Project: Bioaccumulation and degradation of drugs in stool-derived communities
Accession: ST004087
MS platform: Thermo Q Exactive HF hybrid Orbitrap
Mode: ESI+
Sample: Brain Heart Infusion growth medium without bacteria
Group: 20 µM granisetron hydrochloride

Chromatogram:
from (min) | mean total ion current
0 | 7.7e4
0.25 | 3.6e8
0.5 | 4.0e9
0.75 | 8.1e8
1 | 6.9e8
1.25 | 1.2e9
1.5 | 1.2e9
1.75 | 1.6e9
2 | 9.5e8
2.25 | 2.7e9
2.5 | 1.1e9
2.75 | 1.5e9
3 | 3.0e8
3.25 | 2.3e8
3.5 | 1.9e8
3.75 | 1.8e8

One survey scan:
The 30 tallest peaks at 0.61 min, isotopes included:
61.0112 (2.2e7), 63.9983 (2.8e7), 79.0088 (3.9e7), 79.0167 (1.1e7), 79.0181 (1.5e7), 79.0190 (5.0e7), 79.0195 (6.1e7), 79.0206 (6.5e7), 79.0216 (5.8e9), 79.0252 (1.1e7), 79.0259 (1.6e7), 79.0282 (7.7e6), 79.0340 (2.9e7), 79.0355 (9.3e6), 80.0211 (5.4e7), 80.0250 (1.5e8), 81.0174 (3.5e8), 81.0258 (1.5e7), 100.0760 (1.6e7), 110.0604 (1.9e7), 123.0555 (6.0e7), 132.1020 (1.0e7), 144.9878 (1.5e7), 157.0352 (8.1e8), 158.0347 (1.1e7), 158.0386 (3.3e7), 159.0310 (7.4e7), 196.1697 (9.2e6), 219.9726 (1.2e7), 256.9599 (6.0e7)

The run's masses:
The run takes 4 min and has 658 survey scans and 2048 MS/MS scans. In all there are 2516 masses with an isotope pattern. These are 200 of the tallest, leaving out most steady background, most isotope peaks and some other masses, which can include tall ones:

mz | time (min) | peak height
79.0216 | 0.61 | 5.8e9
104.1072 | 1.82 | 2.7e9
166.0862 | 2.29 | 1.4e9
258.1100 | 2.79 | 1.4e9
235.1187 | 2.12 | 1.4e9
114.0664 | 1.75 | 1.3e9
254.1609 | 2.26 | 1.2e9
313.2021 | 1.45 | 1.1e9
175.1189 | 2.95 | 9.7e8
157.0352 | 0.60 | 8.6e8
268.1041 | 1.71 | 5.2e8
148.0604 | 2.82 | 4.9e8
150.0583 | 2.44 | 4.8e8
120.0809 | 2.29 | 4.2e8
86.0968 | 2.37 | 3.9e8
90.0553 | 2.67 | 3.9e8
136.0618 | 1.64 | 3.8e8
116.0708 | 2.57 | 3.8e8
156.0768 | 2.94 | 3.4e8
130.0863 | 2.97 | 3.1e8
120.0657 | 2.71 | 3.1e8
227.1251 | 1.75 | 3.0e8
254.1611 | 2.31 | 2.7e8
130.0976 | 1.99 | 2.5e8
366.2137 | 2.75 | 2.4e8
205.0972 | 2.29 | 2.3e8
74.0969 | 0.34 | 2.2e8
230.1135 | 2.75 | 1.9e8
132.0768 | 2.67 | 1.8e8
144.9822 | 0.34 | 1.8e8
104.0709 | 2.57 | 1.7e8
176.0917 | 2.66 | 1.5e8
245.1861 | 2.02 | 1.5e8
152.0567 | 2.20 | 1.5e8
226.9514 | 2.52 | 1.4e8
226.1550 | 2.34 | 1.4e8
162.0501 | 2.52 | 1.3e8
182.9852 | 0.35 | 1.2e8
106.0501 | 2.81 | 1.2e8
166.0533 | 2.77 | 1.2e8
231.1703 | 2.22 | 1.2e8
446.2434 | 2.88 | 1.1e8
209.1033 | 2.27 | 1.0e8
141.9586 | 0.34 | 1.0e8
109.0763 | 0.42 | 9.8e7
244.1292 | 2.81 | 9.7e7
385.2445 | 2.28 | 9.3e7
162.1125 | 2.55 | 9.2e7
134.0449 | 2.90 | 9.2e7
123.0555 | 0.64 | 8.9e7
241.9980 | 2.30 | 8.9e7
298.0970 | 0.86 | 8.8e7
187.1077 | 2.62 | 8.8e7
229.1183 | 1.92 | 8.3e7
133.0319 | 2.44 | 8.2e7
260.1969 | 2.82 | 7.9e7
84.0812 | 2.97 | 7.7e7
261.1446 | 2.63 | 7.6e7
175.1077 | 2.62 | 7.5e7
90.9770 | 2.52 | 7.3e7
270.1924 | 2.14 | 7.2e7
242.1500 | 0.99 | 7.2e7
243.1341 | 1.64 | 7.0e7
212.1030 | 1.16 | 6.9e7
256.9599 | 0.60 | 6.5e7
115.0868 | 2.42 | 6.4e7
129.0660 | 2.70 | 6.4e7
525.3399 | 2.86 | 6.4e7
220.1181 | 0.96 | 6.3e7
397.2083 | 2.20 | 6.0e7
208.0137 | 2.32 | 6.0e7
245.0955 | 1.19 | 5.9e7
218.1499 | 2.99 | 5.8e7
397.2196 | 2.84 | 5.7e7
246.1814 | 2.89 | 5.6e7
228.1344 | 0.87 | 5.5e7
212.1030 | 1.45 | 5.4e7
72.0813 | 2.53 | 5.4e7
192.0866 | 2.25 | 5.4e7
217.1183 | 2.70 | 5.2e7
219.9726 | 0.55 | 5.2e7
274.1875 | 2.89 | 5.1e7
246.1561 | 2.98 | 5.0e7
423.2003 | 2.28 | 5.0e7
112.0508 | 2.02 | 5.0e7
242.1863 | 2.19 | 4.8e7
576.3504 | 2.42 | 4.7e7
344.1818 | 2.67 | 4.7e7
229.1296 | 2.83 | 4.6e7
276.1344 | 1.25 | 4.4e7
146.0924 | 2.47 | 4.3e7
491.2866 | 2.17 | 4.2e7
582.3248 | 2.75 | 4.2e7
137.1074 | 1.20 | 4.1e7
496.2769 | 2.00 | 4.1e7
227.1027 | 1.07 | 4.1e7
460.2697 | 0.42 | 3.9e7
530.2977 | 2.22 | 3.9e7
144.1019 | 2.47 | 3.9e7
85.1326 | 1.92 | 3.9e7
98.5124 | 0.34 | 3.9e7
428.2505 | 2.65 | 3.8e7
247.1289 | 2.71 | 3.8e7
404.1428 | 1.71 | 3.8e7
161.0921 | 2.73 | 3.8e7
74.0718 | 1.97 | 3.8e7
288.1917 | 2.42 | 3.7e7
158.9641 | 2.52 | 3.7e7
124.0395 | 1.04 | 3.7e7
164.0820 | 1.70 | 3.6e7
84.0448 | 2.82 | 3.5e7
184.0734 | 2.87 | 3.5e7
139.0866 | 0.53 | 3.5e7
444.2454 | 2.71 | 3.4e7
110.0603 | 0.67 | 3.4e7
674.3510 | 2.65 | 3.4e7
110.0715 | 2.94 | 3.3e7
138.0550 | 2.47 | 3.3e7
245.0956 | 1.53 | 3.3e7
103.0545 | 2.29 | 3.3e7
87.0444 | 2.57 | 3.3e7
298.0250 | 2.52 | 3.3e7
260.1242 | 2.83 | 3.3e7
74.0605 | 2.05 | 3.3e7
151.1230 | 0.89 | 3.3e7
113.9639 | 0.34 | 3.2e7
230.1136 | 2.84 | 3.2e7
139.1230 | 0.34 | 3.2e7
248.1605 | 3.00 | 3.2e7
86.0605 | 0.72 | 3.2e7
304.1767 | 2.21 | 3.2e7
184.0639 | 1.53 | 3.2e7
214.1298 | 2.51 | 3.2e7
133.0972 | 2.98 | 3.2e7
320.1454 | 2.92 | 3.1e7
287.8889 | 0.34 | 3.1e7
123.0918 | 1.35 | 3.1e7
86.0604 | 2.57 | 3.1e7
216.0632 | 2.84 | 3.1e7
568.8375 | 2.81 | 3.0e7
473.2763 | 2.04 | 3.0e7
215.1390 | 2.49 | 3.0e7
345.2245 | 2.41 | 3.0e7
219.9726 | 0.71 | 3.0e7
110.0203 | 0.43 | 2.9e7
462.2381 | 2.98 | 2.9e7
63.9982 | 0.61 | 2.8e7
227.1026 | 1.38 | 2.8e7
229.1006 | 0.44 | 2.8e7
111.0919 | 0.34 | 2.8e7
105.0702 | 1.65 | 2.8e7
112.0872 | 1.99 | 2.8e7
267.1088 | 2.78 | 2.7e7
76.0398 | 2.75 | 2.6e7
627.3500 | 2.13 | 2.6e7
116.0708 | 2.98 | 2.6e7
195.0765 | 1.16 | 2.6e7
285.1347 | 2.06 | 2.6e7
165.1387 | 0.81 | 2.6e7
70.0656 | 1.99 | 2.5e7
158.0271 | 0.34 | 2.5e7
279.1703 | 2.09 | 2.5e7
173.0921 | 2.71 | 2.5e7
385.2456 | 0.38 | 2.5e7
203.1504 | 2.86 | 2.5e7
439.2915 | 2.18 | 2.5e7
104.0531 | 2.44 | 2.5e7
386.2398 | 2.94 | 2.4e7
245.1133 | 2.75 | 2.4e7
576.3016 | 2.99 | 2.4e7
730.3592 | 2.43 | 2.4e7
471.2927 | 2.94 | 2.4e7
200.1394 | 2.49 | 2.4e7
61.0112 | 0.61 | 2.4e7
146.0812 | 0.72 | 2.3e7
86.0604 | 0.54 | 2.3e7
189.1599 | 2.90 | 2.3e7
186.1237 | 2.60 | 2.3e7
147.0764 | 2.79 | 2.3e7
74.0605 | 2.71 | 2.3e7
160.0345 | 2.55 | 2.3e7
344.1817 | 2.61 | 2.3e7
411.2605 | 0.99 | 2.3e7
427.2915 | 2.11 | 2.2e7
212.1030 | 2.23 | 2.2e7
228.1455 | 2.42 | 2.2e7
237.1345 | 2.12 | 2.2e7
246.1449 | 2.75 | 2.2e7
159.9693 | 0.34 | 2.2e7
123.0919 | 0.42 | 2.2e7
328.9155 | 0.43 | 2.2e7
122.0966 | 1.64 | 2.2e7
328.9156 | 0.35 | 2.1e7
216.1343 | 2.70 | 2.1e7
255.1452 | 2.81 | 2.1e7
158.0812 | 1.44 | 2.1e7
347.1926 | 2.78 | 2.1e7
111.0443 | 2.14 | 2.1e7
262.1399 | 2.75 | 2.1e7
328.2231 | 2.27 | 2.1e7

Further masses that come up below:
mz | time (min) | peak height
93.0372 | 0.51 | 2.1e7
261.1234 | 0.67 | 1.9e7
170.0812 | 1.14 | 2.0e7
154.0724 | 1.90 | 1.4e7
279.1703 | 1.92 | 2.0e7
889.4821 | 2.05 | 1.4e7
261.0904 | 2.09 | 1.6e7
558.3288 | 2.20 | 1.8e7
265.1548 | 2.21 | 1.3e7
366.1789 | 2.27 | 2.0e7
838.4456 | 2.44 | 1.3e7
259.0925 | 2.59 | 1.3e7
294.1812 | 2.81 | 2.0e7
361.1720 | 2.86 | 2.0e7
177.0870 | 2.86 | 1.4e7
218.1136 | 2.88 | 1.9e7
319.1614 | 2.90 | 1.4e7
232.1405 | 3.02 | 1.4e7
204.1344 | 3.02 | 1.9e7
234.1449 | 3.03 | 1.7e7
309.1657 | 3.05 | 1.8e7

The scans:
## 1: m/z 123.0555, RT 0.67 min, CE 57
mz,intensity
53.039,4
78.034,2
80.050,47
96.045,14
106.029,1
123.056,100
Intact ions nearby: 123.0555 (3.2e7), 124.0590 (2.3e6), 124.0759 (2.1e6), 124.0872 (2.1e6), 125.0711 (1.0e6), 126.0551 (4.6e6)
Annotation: Putatively Nicotinamide (C6H6N2O, [M+H]+): NC(=O)c1cccnc1. Compound class: Pyridines and derivatives.
Peaks:
53.039: C4H5+
78.034: C5H4N+
80.050: C5H6N+
96.045: C5H6NO+
106.029: C6H4NO+
123.056: C6H7N2O+ (precursor)

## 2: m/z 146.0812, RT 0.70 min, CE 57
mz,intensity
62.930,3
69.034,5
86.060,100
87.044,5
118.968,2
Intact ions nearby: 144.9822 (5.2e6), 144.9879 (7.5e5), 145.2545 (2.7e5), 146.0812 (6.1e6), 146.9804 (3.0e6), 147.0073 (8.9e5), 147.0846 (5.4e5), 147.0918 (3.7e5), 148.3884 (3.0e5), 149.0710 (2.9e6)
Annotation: Likely 4-acetamidobutanoate, CC(=O)NCCCC(=O)O (C6H11NO3, [M+H]+). (p = 0.76).
Peaks:
69.034: C4H5O+
86.060: C4H8NO+ (*CCNC(C)=O)
87.044: C4H7O2+ (*CCCC(=O)O)
Possible structures for C6H11NO3 [M+H]+ (probability):
4-acetamidobutanoate, CC(=O)NCCCC(=O)O (76%)
something else (24%)

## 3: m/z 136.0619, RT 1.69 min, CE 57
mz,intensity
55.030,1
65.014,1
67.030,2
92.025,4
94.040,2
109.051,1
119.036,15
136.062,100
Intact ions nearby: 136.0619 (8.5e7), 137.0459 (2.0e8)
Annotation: Neutral formula C5H5N5 ([M+H]+); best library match Adenine, SMILES Nc1nc[nH]c2ncnc1-2. Belongs to Imidazopyrimidines.
Peaks:
55.030: C2H3N2+
65.014: C3HN2+
67.030: C3H3N2+
92.025: C4H2N3+
94.040: C4H4N3+
109.051: C4H5N4+
119.036: C5H3N4+
136.062: C5H6N5+ (precursor)

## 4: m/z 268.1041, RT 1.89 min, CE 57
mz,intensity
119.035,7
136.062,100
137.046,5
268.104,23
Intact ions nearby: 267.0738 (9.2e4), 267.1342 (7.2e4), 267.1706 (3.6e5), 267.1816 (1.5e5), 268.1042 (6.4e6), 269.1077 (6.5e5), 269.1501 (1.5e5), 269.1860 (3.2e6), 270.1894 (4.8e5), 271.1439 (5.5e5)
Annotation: Neutral formula C10H13N5O4 ([M+H]+); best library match Adenosine, SMILES Nc1ncnc2c1ncn2C1OC(CO)C(O)C1O. (Nucleosides, nucleotides, and analogues / Purine nucleosides).
Peaks:
119.035: C5H3N4+
136.062: C5H6N5+ protonated adenine
137.046: C5H5N4O+
268.104: C10H14N5O4+ (precursor)

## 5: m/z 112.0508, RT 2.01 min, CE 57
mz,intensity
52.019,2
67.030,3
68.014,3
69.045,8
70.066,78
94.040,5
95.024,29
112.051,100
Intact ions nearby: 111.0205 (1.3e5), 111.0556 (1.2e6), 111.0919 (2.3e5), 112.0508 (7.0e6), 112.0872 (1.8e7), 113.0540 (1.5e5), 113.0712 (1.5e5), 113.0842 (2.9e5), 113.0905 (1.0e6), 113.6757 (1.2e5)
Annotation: Likely Cytosine, N=c1ccnc(O)[nH]1 (C4H5N3O, [M+H]+). The spectrum may be mixed.

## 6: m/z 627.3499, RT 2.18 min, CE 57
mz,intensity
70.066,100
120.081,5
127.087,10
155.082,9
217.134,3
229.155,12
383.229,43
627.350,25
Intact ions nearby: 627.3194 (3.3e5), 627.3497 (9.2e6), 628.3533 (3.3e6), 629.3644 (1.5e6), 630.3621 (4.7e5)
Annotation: [M+H]+ of C32H46N6O7; probably Isoleucine, L-prolyl-phenylalanyl-prolylglycyl-prolyl-, CCC(C)C(NC(=O)C1CCCN1C(=O)CNC(=O)C1CCCN1C(=O)C(Cc1ccccc1)NC(=O)C1CCCN1)C(=O)O or a near isomer. (p = 0.73). Class: Polypeptides.
Peaks:
70.066: C4H8N+
120.081: C8H10N+
127.087: C6H11N2O+
155.082: C7H11N2O2+
229.155: C11H21N2O3+
383.229: C18H31N4O5+
627.350: C32H47N6O7+ (precursor)

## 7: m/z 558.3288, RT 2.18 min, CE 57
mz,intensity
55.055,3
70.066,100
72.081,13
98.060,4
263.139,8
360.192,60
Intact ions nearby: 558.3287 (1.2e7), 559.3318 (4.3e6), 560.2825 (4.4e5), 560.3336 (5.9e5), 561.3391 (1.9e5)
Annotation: [M+H]+ of C29H43N5O6; probably CC(C)C(N)C(=O)NC(C(=O)N1CCCC1C(=O)N1CCCC1C(=O)NC(Cc1ccccc1)C(=O)O)C(C)C or a near isomer. (p = 0.78). Class: Polypeptides.
Peaks:
70.066: C4H8N+
72.081: C4H10N+
263.139: C14H19N2O3+
360.192: C19H26N3O4+

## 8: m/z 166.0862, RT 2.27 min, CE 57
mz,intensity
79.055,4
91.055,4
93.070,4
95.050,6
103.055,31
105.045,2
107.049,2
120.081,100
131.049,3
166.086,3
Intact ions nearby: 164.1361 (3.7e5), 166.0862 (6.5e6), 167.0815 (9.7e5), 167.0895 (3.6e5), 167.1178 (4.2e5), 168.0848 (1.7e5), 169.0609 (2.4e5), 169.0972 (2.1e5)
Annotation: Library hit: Phenylalanine; C9H11NO2; [M+H]+; NC(Cc1ccccc1)C(=O)O. Compound class: Organic acids and derivatives / Carboxylic acids and derivatives.
Peaks:
79.055: C6H7+ (*c1ccccc1)
91.055: C7H7+ benzyl/tropylium
93.070: C7H9+ (*Cc1ccccc1)
95.050: C6H7O+
103.055: C8H7+
107.049: C7H7O+
120.081: C8H10N+ phenylalanine immonium
166.086: C9H12NO2+ (precursor)

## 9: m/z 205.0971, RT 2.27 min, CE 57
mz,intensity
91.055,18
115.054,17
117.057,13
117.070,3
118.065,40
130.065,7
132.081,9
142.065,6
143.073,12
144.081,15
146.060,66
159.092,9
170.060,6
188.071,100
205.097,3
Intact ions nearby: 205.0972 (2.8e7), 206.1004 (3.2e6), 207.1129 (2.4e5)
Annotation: Level 2: Tryptophan | C11H12N2O2 | [M+H]+ | NC(Cc1c[nH]c2ccccc12)C(=O)O. (Indoles and derivatives).
Peaks:
91.055: C7H7+
115.054: C9H7+
117.057: C8H7N+•
117.070: C9H9+
118.065: C8H8N+ (*c1c[nH]c2ccccc12)
130.065: C9H8N+ indolylmethyl (quinolinium)
132.081: C9H10N+ (*Cc1c[nH]c2ccccc12)
142.065: C10H8N+
143.073: C10H9N+•
144.081: C10H10N+
146.060: C9H8NO+
159.092: C10H11N2+ tryptophan immonium
170.060: C11H8NO+
188.071: C11H10NO2+
205.097: C11H13N2O2+ (precursor)

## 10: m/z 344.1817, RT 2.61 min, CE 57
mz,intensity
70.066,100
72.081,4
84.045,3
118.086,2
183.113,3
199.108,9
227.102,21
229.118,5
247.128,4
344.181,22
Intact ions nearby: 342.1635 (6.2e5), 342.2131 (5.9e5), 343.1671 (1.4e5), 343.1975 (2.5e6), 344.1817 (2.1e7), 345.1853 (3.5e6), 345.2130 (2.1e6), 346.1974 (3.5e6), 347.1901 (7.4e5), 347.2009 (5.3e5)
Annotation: [M+H]+ of C15H25N3O6; probably Pro-Glu-Val, CC(C)C(NC(=O)C(CCC(=O)O)NC(=O)C1CCCN1)C(=O)O or a near isomer. (p = 0.77). Class: Carboxylic acids and derivatives.
Peaks:
70.066: C4H8N+
199.108: C9H15N2O3+
227.102: C10H15N2O4+
229.118: C10H17N2O4+
344.181: C15H26N3O6+ (precursor)

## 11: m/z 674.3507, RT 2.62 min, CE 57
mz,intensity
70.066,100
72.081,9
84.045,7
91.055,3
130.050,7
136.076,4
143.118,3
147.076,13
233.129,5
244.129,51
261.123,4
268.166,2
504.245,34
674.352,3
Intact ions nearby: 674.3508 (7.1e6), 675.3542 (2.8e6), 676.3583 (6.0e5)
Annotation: Tentatively CC(N)C(=O)NC(C(=O)N1CCCC1C(=O)NC(Cc1ccc(O)cc1)C(=O)N1CCCC1C(=O)NC(CCC(N)=O)C(=O)O)C(C)C or a related isomer (C32H47N7O9, [M+H]+). (p = 0.55). Class: Carboxylic acids and derivatives.
Peaks:
70.066: C4H8N+
72.081: C4H10N+
84.045: C4H6NO+
130.050: C5H8NO3+
147.076: C5H11N2O3+
233.129: C13H17N2O2+
244.129: C10H18N3O4+
504.245: C24H34N5O7+
674.352: C32H48N7O9+ (precursor)

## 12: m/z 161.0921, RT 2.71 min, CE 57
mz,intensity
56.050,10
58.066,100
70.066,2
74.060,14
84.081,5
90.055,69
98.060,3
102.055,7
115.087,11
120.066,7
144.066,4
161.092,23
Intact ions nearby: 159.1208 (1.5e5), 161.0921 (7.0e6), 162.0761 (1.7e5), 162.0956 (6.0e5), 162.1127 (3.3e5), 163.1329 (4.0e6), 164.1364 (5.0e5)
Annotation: [M+H]+ of C6H12N2O3; probably alanyl-L-alanine, CC(N)C(=O)NC(C)C(=O)O or a near isomer. (p = 0.71). Class: Carboxylic acids and derivatives.
Peaks:
56.050: C3H6N+
58.066: C3H8N+
74.060: C3H8NO+
84.081: C5H10N+
90.055: C3H8NO2+
102.055: C4H8NO2+
115.087: C5H11N2O+
120.066: C4H10NO3+
161.092: C6H13N2O3+ (precursor)

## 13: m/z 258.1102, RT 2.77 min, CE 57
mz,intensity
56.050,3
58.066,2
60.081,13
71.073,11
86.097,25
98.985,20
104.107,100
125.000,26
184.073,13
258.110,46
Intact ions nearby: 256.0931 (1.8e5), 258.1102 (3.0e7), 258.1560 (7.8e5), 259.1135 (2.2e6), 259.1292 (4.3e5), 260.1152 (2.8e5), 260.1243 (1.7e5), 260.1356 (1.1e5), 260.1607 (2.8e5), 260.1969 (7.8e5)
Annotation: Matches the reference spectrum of Glycero-3-phosphocholine. Formula C8H20NO6P, ion [M+H]+, structure C[N+](C)(C)CCOP(=O)([O-])OCC(O)CO. (Glycerophospholipids).
Peaks:
56.050: C3H6N+
58.066: C3H8N+
60.081: C3H10N+
86.097: C5H12N+
98.985: H4O4P+
104.107: C5H14NO+
125.000: C2H6O4P+
184.073: C5H15NO4P+
258.110: C8H21NO6P+ (precursor)

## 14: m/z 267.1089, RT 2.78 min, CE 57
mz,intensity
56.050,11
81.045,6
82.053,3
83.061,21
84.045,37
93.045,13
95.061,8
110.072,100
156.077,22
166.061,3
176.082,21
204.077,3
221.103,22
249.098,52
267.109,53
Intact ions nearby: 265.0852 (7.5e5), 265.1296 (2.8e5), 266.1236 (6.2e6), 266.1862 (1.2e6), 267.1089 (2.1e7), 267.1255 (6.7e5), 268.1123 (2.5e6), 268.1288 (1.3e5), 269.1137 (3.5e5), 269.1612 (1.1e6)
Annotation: Tentatively O=C1CCC(C(=O)NC(Cc2cnc[nH]2)C(=O)O)N1 or a related isomer (C11H14N4O4, [M+H]+). (p = 0.63). Class: Carboxylic acids and derivatives.
Peaks:
56.050: C3H6N+
81.045: C4H5N2+
83.061: C4H7N2+
84.045: C4H6NO+
93.045: C5H5N2+
95.061: C5H7N2+
110.072: C5H8N3+
156.077: C6H10N3O2+
176.082: C9H10N3O+
221.103: C10H13N4O2+
267.109: C11H15N4O4+ (precursor)

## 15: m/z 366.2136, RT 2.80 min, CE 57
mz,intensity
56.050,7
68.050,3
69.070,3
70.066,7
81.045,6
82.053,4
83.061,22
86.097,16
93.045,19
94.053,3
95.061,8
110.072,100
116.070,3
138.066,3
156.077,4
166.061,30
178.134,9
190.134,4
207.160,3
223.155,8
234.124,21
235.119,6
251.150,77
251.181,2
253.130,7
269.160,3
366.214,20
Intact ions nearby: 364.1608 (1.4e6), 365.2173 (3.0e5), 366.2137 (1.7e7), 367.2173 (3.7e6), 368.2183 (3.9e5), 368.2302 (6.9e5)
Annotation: Tentatively CC(C)CC(N)C(=O)NC(Cc1cnc[nH]1)C(=O)N1CCCC1C(=O)O or a related isomer (C17H27N5O4, [M+H]+). (p = 0.52).
Peaks:
56.050: C3H6N+
70.066: C4H8N+
81.045: C4H5N2+
83.061: C4H7N2+
86.097: C5H12N+
93.045: C5H5N2+
95.061: C5H7N2+
110.072: C5H8N3+
166.061: C7H8N3O2+
178.134: C10H16N3+
223.155: C11H19N4O+
234.124: C12H16N3O2+
235.119: C11H15N4O2+
251.150: C12H19N4O2+
253.130: C11H17N4O3+
366.214: C17H28N5O4+ (precursor)
Possible structures for C17H27N5O4 [M+H]+ (probability):
CC(C)CC(N)C(=O)NC(Cc1cnc[nH]1)C(=O)N1CCCC1C(=O)O (39%)
CCC(C)C(N)C(=O)NC(Cc1cnc[nH]1)C(=O)N1CCCC1C(=O)O (17%)
something else (44%)

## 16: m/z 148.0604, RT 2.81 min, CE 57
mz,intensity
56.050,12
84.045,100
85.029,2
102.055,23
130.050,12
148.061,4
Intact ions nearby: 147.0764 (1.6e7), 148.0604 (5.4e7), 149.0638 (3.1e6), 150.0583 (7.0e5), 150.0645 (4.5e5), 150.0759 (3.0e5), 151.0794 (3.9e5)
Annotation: Neutral formula C5H9NO4 ([M+H]+); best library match glutamic acid, SMILES C(N)(CCC(=O)O)C(=O)O. Class: Carboxylic acids and derivatives.
Peaks:
56.050: C3H6N+
84.045: C4H6NO+
85.029: C4H5O2+
102.055: C4H8NO2+
130.050: C5H8NO3+
148.061: C5H10NO4+ (precursor)

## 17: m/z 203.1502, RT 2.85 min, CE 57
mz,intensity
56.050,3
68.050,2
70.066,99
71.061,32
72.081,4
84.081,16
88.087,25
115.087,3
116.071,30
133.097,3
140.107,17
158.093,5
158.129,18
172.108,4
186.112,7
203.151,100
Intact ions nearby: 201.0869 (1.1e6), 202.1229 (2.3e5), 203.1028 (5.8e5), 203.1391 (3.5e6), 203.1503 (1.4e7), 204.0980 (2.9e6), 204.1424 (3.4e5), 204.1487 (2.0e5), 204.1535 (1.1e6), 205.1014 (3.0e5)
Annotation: [M+H]+ of C8H18N4O2; best candidate, uncertain: Symmetric dimethylarginine, CN=C(NC)NCCCC(N)C(=O)O. (p = 0.63). Class: Carboxylic acids and derivatives.
Peaks:
70.066: C4H8N+
71.061: C3H7N2+
72.081: C4H10N+
84.081: C5H10N+
88.087: C3H10N3+
116.071: C5H10NO2+
158.093: C6H12N3O2+
158.129: C7H16N3O+
203.151: C8H19N4O2+ (precursor)
Possible structures for C8H18N4O2 [M+H]+ (probability):
Symmetric dimethylarginine, CN=C(NC)NCCCC(N)C(=O)O (63%)
N,N-dimethylarginine, [H]N=C(NCCCC(N)C(=O)O)N(C)C (3%)
something else (34%)

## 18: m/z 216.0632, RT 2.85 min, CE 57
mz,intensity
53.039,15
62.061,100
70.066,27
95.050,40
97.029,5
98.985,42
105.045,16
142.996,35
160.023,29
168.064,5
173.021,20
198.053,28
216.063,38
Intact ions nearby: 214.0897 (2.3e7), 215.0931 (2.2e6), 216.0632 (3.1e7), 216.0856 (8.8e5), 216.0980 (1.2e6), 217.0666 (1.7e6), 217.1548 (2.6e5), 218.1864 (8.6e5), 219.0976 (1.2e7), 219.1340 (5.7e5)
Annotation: Likely glycerol-3-phosphoethanolamine, NCCOP(=O)(O)OCC(O)CO (C5H14NO6P, [M+H]+). (p = 0.87).
Peaks:
53.039: C4H5+
62.061: C2H8NO+
70.066: C4H8N+
97.029: C5H5O2+
98.985: H4O4P+
173.021: C3H10O6P+
198.053: C5H13NO5P+
216.063: C5H15NO6P+ (precursor)
Possible structures for C5H14NO6P [M+H]+ (probability):
glycerol-3-phosphoethanolamine, NCCOP(=O)(O)OCC(O)CO (87%)
something else (13%)

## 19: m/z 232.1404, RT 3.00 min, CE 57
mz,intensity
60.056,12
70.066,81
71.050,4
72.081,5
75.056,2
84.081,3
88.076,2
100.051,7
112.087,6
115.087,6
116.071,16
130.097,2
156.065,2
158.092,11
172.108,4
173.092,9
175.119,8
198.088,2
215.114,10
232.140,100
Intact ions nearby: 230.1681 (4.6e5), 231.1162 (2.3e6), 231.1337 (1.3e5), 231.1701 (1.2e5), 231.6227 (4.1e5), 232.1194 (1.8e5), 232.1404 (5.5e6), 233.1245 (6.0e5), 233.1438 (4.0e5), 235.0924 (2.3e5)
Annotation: Tentatively Gly-Arg, N=C(N)NCCCC(NC(=O)CN)C(=O)O or a related isomer (C8H17N5O3, [M+H]+). (p = 0.66). Class: Carboxylic acids and derivatives.
Peaks:
70.066: C4H8N+
71.050: C4H7O+
72.081: C4H10N+
100.051: C3H6N3O+
112.087: C5H10N3+
115.087: C5H11N2O+
116.071: C5H10NO2+
158.092: C6H12N3O2+
172.108: C7H14N3O2+
173.092: C7H13N2O3+
175.119: C6H15N4O2+
215.114: C8H15N4O3+
232.140: C8H18N5O3+ (precursor)

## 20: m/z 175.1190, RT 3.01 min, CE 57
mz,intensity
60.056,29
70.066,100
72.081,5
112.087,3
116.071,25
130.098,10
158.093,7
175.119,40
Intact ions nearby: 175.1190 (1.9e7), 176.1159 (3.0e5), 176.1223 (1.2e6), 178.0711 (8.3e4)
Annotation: Neutral formula C6H14N4O2 ([M+H]+); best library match Arginine, SMILES O=C(O)C(N)CCCNC(=N)N. Class: Organic acids and derivatives / Carboxylic acids and derivatives.
Peaks:
70.066: C4H8N+
72.081: C4H10N+
112.087: C5H10N3+
116.071: C5H10NO2+ (*CCCC(N)C(=O)O)
130.098: C5H12N3O+
158.093: C6H12N3O2+
175.119: C6H15N4O2+ (precursor)

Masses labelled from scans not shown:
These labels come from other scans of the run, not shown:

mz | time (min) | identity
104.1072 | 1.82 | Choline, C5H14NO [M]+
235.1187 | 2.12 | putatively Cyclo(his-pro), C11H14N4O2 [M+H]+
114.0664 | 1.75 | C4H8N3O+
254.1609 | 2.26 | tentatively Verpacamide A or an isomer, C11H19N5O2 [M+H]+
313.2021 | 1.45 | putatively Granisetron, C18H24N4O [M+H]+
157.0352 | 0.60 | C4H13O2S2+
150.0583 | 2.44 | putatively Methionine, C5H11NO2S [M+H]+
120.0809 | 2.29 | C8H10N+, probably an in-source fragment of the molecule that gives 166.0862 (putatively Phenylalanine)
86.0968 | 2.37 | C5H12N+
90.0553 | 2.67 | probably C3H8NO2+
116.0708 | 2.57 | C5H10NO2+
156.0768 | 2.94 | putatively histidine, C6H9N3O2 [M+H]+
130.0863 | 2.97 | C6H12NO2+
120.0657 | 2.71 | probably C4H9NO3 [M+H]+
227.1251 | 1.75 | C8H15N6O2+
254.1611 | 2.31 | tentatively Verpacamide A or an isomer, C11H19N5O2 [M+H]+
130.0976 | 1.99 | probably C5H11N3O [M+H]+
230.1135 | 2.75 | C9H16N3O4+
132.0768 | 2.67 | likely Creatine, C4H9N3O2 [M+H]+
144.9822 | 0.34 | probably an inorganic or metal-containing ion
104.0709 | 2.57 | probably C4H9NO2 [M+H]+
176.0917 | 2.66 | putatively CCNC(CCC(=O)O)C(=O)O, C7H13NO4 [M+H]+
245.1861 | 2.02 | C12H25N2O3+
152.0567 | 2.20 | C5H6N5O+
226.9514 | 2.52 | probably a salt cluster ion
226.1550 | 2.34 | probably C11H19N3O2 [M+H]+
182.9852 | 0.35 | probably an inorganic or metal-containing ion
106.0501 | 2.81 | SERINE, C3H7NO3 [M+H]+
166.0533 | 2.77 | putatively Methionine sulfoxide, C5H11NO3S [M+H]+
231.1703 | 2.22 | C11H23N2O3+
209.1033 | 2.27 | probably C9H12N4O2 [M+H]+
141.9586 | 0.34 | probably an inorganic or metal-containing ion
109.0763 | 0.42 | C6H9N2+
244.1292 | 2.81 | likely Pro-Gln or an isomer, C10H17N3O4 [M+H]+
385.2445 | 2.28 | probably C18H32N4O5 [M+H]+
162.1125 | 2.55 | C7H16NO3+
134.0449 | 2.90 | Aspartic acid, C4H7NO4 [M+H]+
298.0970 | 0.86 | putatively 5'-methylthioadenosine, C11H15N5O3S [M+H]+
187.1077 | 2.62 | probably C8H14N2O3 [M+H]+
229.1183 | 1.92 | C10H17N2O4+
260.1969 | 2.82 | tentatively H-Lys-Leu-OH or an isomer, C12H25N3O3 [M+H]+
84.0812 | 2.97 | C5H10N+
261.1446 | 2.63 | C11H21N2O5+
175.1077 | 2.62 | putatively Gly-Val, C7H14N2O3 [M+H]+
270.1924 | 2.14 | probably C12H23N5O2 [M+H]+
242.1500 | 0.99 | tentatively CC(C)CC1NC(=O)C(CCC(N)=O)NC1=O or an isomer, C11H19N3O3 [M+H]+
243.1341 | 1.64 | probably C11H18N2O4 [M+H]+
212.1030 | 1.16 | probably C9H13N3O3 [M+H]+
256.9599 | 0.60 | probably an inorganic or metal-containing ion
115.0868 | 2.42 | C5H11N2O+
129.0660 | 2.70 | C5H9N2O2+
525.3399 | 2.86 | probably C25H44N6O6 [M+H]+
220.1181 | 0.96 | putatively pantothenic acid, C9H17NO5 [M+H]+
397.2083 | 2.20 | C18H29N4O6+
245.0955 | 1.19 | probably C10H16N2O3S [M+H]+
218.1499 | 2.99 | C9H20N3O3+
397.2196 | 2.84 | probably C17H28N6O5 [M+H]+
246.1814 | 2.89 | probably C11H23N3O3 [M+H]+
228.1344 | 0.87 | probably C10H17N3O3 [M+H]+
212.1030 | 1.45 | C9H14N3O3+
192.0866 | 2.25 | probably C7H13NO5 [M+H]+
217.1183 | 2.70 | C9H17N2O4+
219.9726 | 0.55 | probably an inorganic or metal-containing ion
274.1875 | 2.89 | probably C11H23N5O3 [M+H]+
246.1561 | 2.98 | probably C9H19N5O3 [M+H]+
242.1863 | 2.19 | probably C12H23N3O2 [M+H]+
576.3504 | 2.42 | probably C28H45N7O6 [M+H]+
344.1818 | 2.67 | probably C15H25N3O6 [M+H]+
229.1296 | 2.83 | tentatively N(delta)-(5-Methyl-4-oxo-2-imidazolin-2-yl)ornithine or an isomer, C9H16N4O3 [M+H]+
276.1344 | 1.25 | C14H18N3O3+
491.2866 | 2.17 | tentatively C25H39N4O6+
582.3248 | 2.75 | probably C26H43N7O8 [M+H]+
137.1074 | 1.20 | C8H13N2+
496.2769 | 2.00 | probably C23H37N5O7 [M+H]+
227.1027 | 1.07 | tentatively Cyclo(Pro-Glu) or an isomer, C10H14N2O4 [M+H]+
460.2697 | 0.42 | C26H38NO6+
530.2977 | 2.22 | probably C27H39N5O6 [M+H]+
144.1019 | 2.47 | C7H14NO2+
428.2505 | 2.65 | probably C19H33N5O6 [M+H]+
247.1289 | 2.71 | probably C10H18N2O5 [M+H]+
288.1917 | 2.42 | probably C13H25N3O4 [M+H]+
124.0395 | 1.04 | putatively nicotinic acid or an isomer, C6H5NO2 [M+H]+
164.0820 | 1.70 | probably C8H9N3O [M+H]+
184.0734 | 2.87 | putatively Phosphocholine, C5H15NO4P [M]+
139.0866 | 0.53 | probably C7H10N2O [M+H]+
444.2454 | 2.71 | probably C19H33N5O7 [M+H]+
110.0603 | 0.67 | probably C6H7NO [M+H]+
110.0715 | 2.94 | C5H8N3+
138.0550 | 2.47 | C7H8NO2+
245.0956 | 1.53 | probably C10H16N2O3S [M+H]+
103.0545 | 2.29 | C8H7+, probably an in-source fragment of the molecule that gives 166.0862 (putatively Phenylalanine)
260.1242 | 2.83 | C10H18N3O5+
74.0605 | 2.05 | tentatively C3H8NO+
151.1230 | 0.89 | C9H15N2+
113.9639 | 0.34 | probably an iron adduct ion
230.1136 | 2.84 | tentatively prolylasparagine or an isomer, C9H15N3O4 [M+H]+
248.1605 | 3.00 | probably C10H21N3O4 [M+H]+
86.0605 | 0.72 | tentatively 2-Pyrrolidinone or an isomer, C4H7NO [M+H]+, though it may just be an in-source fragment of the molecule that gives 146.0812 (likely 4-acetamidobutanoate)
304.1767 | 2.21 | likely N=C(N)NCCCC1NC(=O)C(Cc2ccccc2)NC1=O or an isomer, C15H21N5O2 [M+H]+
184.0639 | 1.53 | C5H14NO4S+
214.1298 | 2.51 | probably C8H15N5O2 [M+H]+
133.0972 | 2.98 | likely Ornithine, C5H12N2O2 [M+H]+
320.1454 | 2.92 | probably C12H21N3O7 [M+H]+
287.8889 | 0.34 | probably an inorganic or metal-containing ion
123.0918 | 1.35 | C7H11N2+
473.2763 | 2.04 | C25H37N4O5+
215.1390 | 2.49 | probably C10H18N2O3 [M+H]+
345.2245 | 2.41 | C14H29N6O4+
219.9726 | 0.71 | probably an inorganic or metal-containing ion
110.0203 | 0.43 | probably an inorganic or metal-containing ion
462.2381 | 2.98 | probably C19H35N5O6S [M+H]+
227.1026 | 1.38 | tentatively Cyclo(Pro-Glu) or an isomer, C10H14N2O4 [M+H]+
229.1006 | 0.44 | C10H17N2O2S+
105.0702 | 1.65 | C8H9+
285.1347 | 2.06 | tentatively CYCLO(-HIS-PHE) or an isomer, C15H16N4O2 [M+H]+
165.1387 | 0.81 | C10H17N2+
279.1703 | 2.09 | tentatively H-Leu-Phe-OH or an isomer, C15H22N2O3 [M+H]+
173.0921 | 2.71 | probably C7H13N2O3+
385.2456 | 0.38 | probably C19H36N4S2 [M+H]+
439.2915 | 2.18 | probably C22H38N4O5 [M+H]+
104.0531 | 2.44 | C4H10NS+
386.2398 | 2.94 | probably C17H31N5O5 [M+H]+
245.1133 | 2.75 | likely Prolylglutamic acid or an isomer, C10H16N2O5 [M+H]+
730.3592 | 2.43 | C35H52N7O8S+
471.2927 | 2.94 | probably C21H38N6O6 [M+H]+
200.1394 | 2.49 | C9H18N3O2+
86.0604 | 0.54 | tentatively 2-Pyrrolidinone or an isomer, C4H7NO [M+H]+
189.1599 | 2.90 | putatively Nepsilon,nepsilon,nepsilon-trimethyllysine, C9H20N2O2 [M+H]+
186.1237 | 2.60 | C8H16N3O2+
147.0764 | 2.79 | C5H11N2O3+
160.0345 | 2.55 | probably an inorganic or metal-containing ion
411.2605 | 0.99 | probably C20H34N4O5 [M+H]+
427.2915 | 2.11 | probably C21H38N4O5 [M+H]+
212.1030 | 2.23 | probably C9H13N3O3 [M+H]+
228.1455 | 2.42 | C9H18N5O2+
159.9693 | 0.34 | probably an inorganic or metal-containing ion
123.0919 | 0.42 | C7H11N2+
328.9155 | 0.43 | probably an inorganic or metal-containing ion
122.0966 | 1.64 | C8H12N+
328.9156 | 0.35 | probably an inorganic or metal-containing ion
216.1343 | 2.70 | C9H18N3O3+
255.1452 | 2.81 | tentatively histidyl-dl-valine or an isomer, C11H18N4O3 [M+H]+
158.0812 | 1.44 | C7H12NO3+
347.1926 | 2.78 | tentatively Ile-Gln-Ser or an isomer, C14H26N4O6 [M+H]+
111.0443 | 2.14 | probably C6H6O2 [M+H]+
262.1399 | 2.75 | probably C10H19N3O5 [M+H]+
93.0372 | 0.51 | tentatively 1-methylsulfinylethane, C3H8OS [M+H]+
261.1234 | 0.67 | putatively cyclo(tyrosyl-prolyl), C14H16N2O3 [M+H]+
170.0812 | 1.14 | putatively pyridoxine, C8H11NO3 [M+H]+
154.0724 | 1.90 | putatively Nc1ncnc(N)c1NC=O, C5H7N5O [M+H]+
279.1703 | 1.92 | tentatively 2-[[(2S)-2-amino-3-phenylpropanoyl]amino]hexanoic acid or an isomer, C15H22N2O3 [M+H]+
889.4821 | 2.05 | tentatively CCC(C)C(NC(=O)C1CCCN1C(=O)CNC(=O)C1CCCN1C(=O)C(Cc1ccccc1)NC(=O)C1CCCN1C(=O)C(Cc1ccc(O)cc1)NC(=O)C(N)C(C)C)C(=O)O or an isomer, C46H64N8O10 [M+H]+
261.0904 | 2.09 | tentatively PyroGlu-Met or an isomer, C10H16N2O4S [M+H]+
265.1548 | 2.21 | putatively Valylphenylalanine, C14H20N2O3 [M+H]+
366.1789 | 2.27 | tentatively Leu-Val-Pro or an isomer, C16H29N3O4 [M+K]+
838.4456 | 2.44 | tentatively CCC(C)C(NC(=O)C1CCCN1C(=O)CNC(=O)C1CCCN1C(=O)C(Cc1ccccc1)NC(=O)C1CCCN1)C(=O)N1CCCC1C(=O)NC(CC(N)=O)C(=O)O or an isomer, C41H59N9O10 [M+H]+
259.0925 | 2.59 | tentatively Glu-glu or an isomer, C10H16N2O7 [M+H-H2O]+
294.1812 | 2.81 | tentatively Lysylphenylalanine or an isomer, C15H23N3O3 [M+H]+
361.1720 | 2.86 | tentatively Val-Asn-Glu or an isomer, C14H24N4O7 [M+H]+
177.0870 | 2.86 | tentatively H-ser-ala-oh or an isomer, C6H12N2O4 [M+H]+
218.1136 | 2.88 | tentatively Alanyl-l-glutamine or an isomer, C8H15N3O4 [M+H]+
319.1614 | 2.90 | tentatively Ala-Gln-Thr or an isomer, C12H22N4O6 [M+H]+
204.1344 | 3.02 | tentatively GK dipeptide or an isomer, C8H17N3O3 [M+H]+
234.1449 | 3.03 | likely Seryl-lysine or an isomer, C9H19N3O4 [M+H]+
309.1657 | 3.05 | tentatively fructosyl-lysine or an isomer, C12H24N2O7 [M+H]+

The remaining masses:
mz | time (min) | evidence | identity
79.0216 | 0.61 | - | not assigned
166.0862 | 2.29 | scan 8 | putatively Phenylalanine, C9H11NO2 [M+H]+
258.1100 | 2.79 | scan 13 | putatively Glycero-3-phosphocholine, C8H20NO6P [M+H]+
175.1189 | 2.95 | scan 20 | putatively Arginine, C6H14N4O2 [M+H]+
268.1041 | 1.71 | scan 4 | putatively Adenosine, C10H13N5O4 [M+H]+
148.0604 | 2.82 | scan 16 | putatively glutamic acid, C5H9NO4 [M+H]+
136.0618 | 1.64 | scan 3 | putatively Adenine, C5H5N5 [M+H]+
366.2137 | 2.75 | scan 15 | tentatively CC(C)CC(N)C(=O)NC(Cc1cnc[nH]1)C(=O)N1CCCC1C(=O)O or an isomer, C17H27N5O4 [M+H]+
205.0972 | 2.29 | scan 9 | putatively Tryptophan, C11H12N2O2 [M+H]+
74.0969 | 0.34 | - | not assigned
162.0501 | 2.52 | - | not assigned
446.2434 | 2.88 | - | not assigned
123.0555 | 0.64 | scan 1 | putatively Nicotinamide, C6H6N2O [M+H]+
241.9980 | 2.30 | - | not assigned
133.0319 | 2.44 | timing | probably [M+H-NH3]+ of the molecule that gives 150.0583 (putatively Methionine)
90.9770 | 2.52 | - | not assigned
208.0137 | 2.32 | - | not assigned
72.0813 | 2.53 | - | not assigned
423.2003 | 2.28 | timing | probably [M+K]+ of the molecule that gives 385.2445 (C18H32N4O5)
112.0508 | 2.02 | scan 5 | likely Cytosine, C4H5N3O [M+H]+ (the spectrum may be mixed)
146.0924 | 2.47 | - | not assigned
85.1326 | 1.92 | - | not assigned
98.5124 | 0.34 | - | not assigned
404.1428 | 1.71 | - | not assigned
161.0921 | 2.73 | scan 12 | likely alanyl-L-alanine or an isomer, C6H12N2O3 [M+H]+
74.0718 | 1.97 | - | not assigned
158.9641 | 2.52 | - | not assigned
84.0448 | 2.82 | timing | probably an in-source fragment of the molecule that gives 148.0604 (putatively glutamic acid)
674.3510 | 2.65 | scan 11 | tentatively CC(N)C(=O)NC(C(=O)N1CCCC1C(=O)NC(Cc1ccc(O)cc1)C(=O)N1CCCC1C(=O)NC(CCC(N)=O)C(=O)O)C(C)C or an isomer, C32H47N7O9 [M+H]+
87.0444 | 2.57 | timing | probably [M+H-NH3]+ of the molecule that gives 104.0709 (C4H9NO2)
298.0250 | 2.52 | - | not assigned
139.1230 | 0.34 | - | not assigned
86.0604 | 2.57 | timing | probably [M+H-H2O]+ of the molecule that gives 104.0709 (C4H9NO2)
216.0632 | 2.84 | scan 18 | likely glycerol-3-phosphoethanolamine, C5H14NO6P [M+H]+
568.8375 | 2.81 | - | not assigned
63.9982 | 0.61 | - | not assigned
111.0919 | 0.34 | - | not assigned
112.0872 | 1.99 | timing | probably [M+H-H2O]+ of the molecule that gives 130.0976 (C5H11N3O)
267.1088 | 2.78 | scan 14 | tentatively O=C1CCC(C(=O)NC(Cc2cnc[nH]2)C(=O)O)N1 or an isomer, C11H14N4O4 [M+H]+
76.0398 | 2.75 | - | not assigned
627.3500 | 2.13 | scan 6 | likely Isoleucine, L-prolyl-phenylalanyl-prolylglycyl-prolyl- or an isomer, C32H46N6O7 [M+H]+
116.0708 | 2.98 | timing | probably [M+H-NH3]+ of the molecule that gives 133.0972 (likely Ornithine)
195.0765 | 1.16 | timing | probably [M+H-NH3]+ of the molecule that gives 212.1030 (C9H13N3O3)
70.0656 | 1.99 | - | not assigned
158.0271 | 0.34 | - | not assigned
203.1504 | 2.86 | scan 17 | tentatively Symmetric dimethylarginine, C8H18N4O2 [M+H]+
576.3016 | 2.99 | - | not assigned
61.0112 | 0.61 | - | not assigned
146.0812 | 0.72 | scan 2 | likely 4-acetamidobutanoate, C6H11NO3 [M+H]+
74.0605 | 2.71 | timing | probably an in-source fragment of the molecule that gives 161.0921 (likely alanyl-L-alanine or an isomer)
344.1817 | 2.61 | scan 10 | likely Pro-Glu-Val or an isomer, C15H25N3O6 [M+H]+
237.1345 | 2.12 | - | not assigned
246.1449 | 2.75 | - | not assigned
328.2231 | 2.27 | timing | probably [M+H]+ of the molecule that gives 366.1789 (tentatively Leu-Val-Pro or an isomer)
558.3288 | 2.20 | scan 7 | likely CC(C)C(N)C(=O)NC(C(=O)N1CCCC1C(=O)N1CCCC1C(=O)NC(Cc1ccccc1)C(=O)O)C(C)C or an isomer, C29H43N5O6 [M+H]+
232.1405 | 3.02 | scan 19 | tentatively Gly-Arg or an isomer, C8H17N5O3 [M+H]+

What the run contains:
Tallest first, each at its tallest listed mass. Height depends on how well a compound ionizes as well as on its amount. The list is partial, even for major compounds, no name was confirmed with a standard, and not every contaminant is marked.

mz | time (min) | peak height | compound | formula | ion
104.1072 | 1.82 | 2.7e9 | Choline | C5H14NO | [M]+
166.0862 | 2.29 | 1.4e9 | putatively Phenylalanine | C9H11NO2 | [M+H]+
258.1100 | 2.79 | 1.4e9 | putatively Glycero-3-phosphocholine | C8H20NO6P | [M+H]+
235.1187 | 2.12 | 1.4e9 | putatively Cyclo(his-pro) | C11H14N4O2 | [M+H]+
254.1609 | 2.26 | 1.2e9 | tentatively Verpacamide A or an isomer | C11H19N5O2 | [M+H]+
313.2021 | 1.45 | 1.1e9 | putatively Granisetron | C18H24N4O | [M+H]+
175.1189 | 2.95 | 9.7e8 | putatively Arginine | C6H14N4O2 | [M+H]+
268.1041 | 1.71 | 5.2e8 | putatively Adenosine | C10H13N5O4 | [M+H]+
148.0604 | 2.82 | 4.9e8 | putatively glutamic acid | C5H9NO4 | [M+H]+
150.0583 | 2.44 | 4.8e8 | putatively Methionine | C5H11NO2S | [M+H]+
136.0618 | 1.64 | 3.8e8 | putatively Adenine | C5H5N5 | [M+H]+
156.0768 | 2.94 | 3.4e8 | putatively histidine | C6H9N3O2 | [M+H]+
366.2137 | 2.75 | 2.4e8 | tentatively CC(C)CC(N)C(=O)NC(Cc1cnc[nH]1)C(=O)N1CCCC1C(=O)O or an isomer | C17H27N5O4 | [M+H]+
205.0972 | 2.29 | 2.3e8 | putatively Tryptophan | C11H12N2O2 | [M+H]+
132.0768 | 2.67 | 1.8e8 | likely Creatine | C4H9N3O2 | [M+H]+
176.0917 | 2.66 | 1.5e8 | putatively CCNC(CCC(=O)O)C(=O)O | C7H13NO4 | [M+H]+
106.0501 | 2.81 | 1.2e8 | SERINE | C3H7NO3 | [M+H]+
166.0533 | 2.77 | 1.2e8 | putatively Methionine sulfoxide | C5H11NO3S | [M+H]+
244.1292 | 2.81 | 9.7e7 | likely Pro-Gln or an isomer | C10H17N3O4 | [M+H]+
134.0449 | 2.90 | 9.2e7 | Aspartic acid | C4H7NO4 | [M+H]+
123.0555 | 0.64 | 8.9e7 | putatively Nicotinamide | C6H6N2O | [M+H]+
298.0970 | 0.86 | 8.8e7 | putatively 5'-methylthioadenosine | C11H15N5O3S | [M+H]+
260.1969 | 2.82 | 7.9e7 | tentatively H-Lys-Leu-OH or an isomer | C12H25N3O3 | [M+H]+
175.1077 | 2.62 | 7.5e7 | putatively Gly-Val | C7H14N2O3 | [M+H]+
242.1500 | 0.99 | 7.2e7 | tentatively CC(C)CC1NC(=O)C(CCC(N)=O)NC1=O or an isomer | C11H19N3O3 | [M+H]+
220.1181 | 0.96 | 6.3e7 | putatively pantothenic acid | C9H17NO5 | [M+H]+
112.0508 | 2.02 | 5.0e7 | likely Cytosine (the spectrum may be mixed) | C4H5N3O | [M+H]+
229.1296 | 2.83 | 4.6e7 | tentatively N(delta)-(5-Methyl-4-oxo-2-imidazolin-2-yl)ornithine or an isomer | C9H16N4O3 | [M+H]+
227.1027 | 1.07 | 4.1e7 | tentatively Cyclo(Pro-Glu) or an isomer | C10H14N2O4 | [M+H]+
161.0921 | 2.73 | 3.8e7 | likely alanyl-L-alanine or an isomer | C6H12N2O3 | [M+H]+
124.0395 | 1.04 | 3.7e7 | putatively nicotinic acid or an isomer | C6H5NO2 | [M+H]+
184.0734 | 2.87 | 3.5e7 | putatively Phosphocholine | C5H15NO4P | [M]+
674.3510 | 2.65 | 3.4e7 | tentatively CC(N)C(=O)NC(C(=O)N1CCCC1C(=O)NC(Cc1ccc(O)cc1)C(=O)N1CCCC1C(=O)NC(CCC(N)=O)C(=O)O)C(C)C or an isomer | C32H47N7O9 | [M+H]+
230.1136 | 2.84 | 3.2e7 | tentatively prolylasparagine or an isomer | C9H15N3O4 | [M+H]+
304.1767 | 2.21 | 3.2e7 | likely N=C(N)NCCCC1NC(=O)C(Cc2ccccc2)NC1=O or an isomer | C15H21N5O2 | [M+H]+
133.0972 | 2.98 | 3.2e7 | likely Ornithine | C5H12N2O2 | [M+H]+
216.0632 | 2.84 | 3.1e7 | likely glycerol-3-phosphoethanolamine | C5H14NO6P | [M+H]+
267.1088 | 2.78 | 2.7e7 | tentatively O=C1CCC(C(=O)NC(Cc2cnc[nH]2)C(=O)O)N1 or an isomer | C11H14N4O4 | [M+H]+
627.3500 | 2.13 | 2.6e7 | likely Isoleucine, L-prolyl-phenylalanyl-prolylglycyl-prolyl- or an isomer | C32H46N6O7 | [M+H]+
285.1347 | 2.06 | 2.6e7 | tentatively CYCLO(-HIS-PHE) or an isomer | C15H16N4O2 | [M+H]+
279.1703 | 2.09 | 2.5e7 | tentatively H-Leu-Phe-OH or an isomer | C15H22N2O3 | [M+H]+
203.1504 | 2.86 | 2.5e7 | tentatively Symmetric dimethylarginine | C8H18N4O2 | [M+H]+
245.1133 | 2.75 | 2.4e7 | likely Prolylglutamic acid or an isomer | C10H16N2O5 | [M+H]+
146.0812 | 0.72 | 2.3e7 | likely 4-acetamidobutanoate | C6H11NO3 | [M+H]+
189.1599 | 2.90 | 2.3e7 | putatively Nepsilon,nepsilon,nepsilon-trimethyllysine | C9H20N2O2 | [M+H]+
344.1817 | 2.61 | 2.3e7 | likely Pro-Glu-Val or an isomer | C15H25N3O6 | [M+H]+
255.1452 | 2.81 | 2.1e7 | tentatively histidyl-dl-valine or an isomer | C11H18N4O3 | [M+H]+
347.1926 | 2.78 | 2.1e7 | tentatively Ile-Gln-Ser or an isomer | C14H26N4O6 | [M+H]+
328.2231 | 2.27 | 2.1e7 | tentatively Leu-Val-Pro or an isomer | C16H29N3O4 | probably [M+H]+
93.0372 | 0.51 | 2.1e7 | tentatively 1-methylsulfinylethane | C3H8OS | [M+H]+
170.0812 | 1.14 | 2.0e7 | putatively pyridoxine | C8H11NO3 | [M+H]+
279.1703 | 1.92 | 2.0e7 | tentatively 2-[[(2S)-2-amino-3-phenylpropanoyl]amino]hexanoic acid or an isomer | C15H22N2O3 | [M+H]+
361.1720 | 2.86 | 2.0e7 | tentatively Val-Asn-Glu or an isomer | C14H24N4O7 | [M+H]+
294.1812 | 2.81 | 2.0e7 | tentatively Lysylphenylalanine or an isomer | C15H23N3O3 | [M+H]+
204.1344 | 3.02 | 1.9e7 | tentatively GK dipeptide or an isomer | C8H17N3O3 | [M+H]+
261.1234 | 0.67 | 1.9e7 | putatively cyclo(tyrosyl-prolyl) | C14H16N2O3 | [M+H]+
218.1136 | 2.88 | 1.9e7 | tentatively Alanyl-l-glutamine or an isomer | C8H15N3O4 | [M+H]+
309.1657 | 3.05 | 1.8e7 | tentatively fructosyl-lysine or an isomer | C12H24N2O7 | [M+H]+
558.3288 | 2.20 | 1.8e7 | likely CC(C)C(N)C(=O)NC(C(=O)N1CCCC1C(=O)N1CCCC1C(=O)NC(Cc1ccccc1)C(=O)O)C(C)C or an isomer | C29H43N5O6 | [M+H]+
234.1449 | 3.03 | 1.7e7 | likely Seryl-lysine or an isomer | C9H19N3O4 | [M+H]+
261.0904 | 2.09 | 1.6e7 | tentatively PyroGlu-Met or an isomer | C10H16N2O4S | [M+H]+
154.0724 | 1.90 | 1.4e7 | putatively Nc1ncnc(N)c1NC=O | C5H7N5O | [M+H]+
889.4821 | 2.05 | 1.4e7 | tentatively CCC(C)C(NC(=O)C1CCCN1C(=O)CNC(=O)C1CCCN1C(=O)C(Cc1ccccc1)NC(=O)C1CCCN1C(=O)C(Cc1ccc(O)cc1)NC(=O)C(N)C(C)C)C(=O)O or an isomer | C46H64N8O10 | [M+H]+
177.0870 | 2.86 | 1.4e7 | tentatively H-ser-ala-oh or an isomer | C6H12N2O4 | [M+H]+
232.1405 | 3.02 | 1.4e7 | tentatively Gly-Arg or an isomer | C8H17N5O3 | [M+H]+
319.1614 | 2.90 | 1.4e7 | tentatively Ala-Gln-Thr or an isomer | C12H22N4O6 | [M+H]+
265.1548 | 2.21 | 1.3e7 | putatively Valylphenylalanine | C14H20N2O3 | [M+H]+
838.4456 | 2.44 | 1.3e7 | tentatively CCC(C)C(NC(=O)C1CCCN1C(=O)CNC(=O)C1CCCN1C(=O)C(Cc1ccccc1)NC(=O)C1CCCN1)C(=O)N1CCCC1C(=O)NC(CC(N)=O)C(=O)O or an isomer | C41H59N9O10 | [M+H]+
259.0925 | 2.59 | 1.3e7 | tentatively Glu-glu or an isomer | C10H16N2O7 | [M+H-H2O]+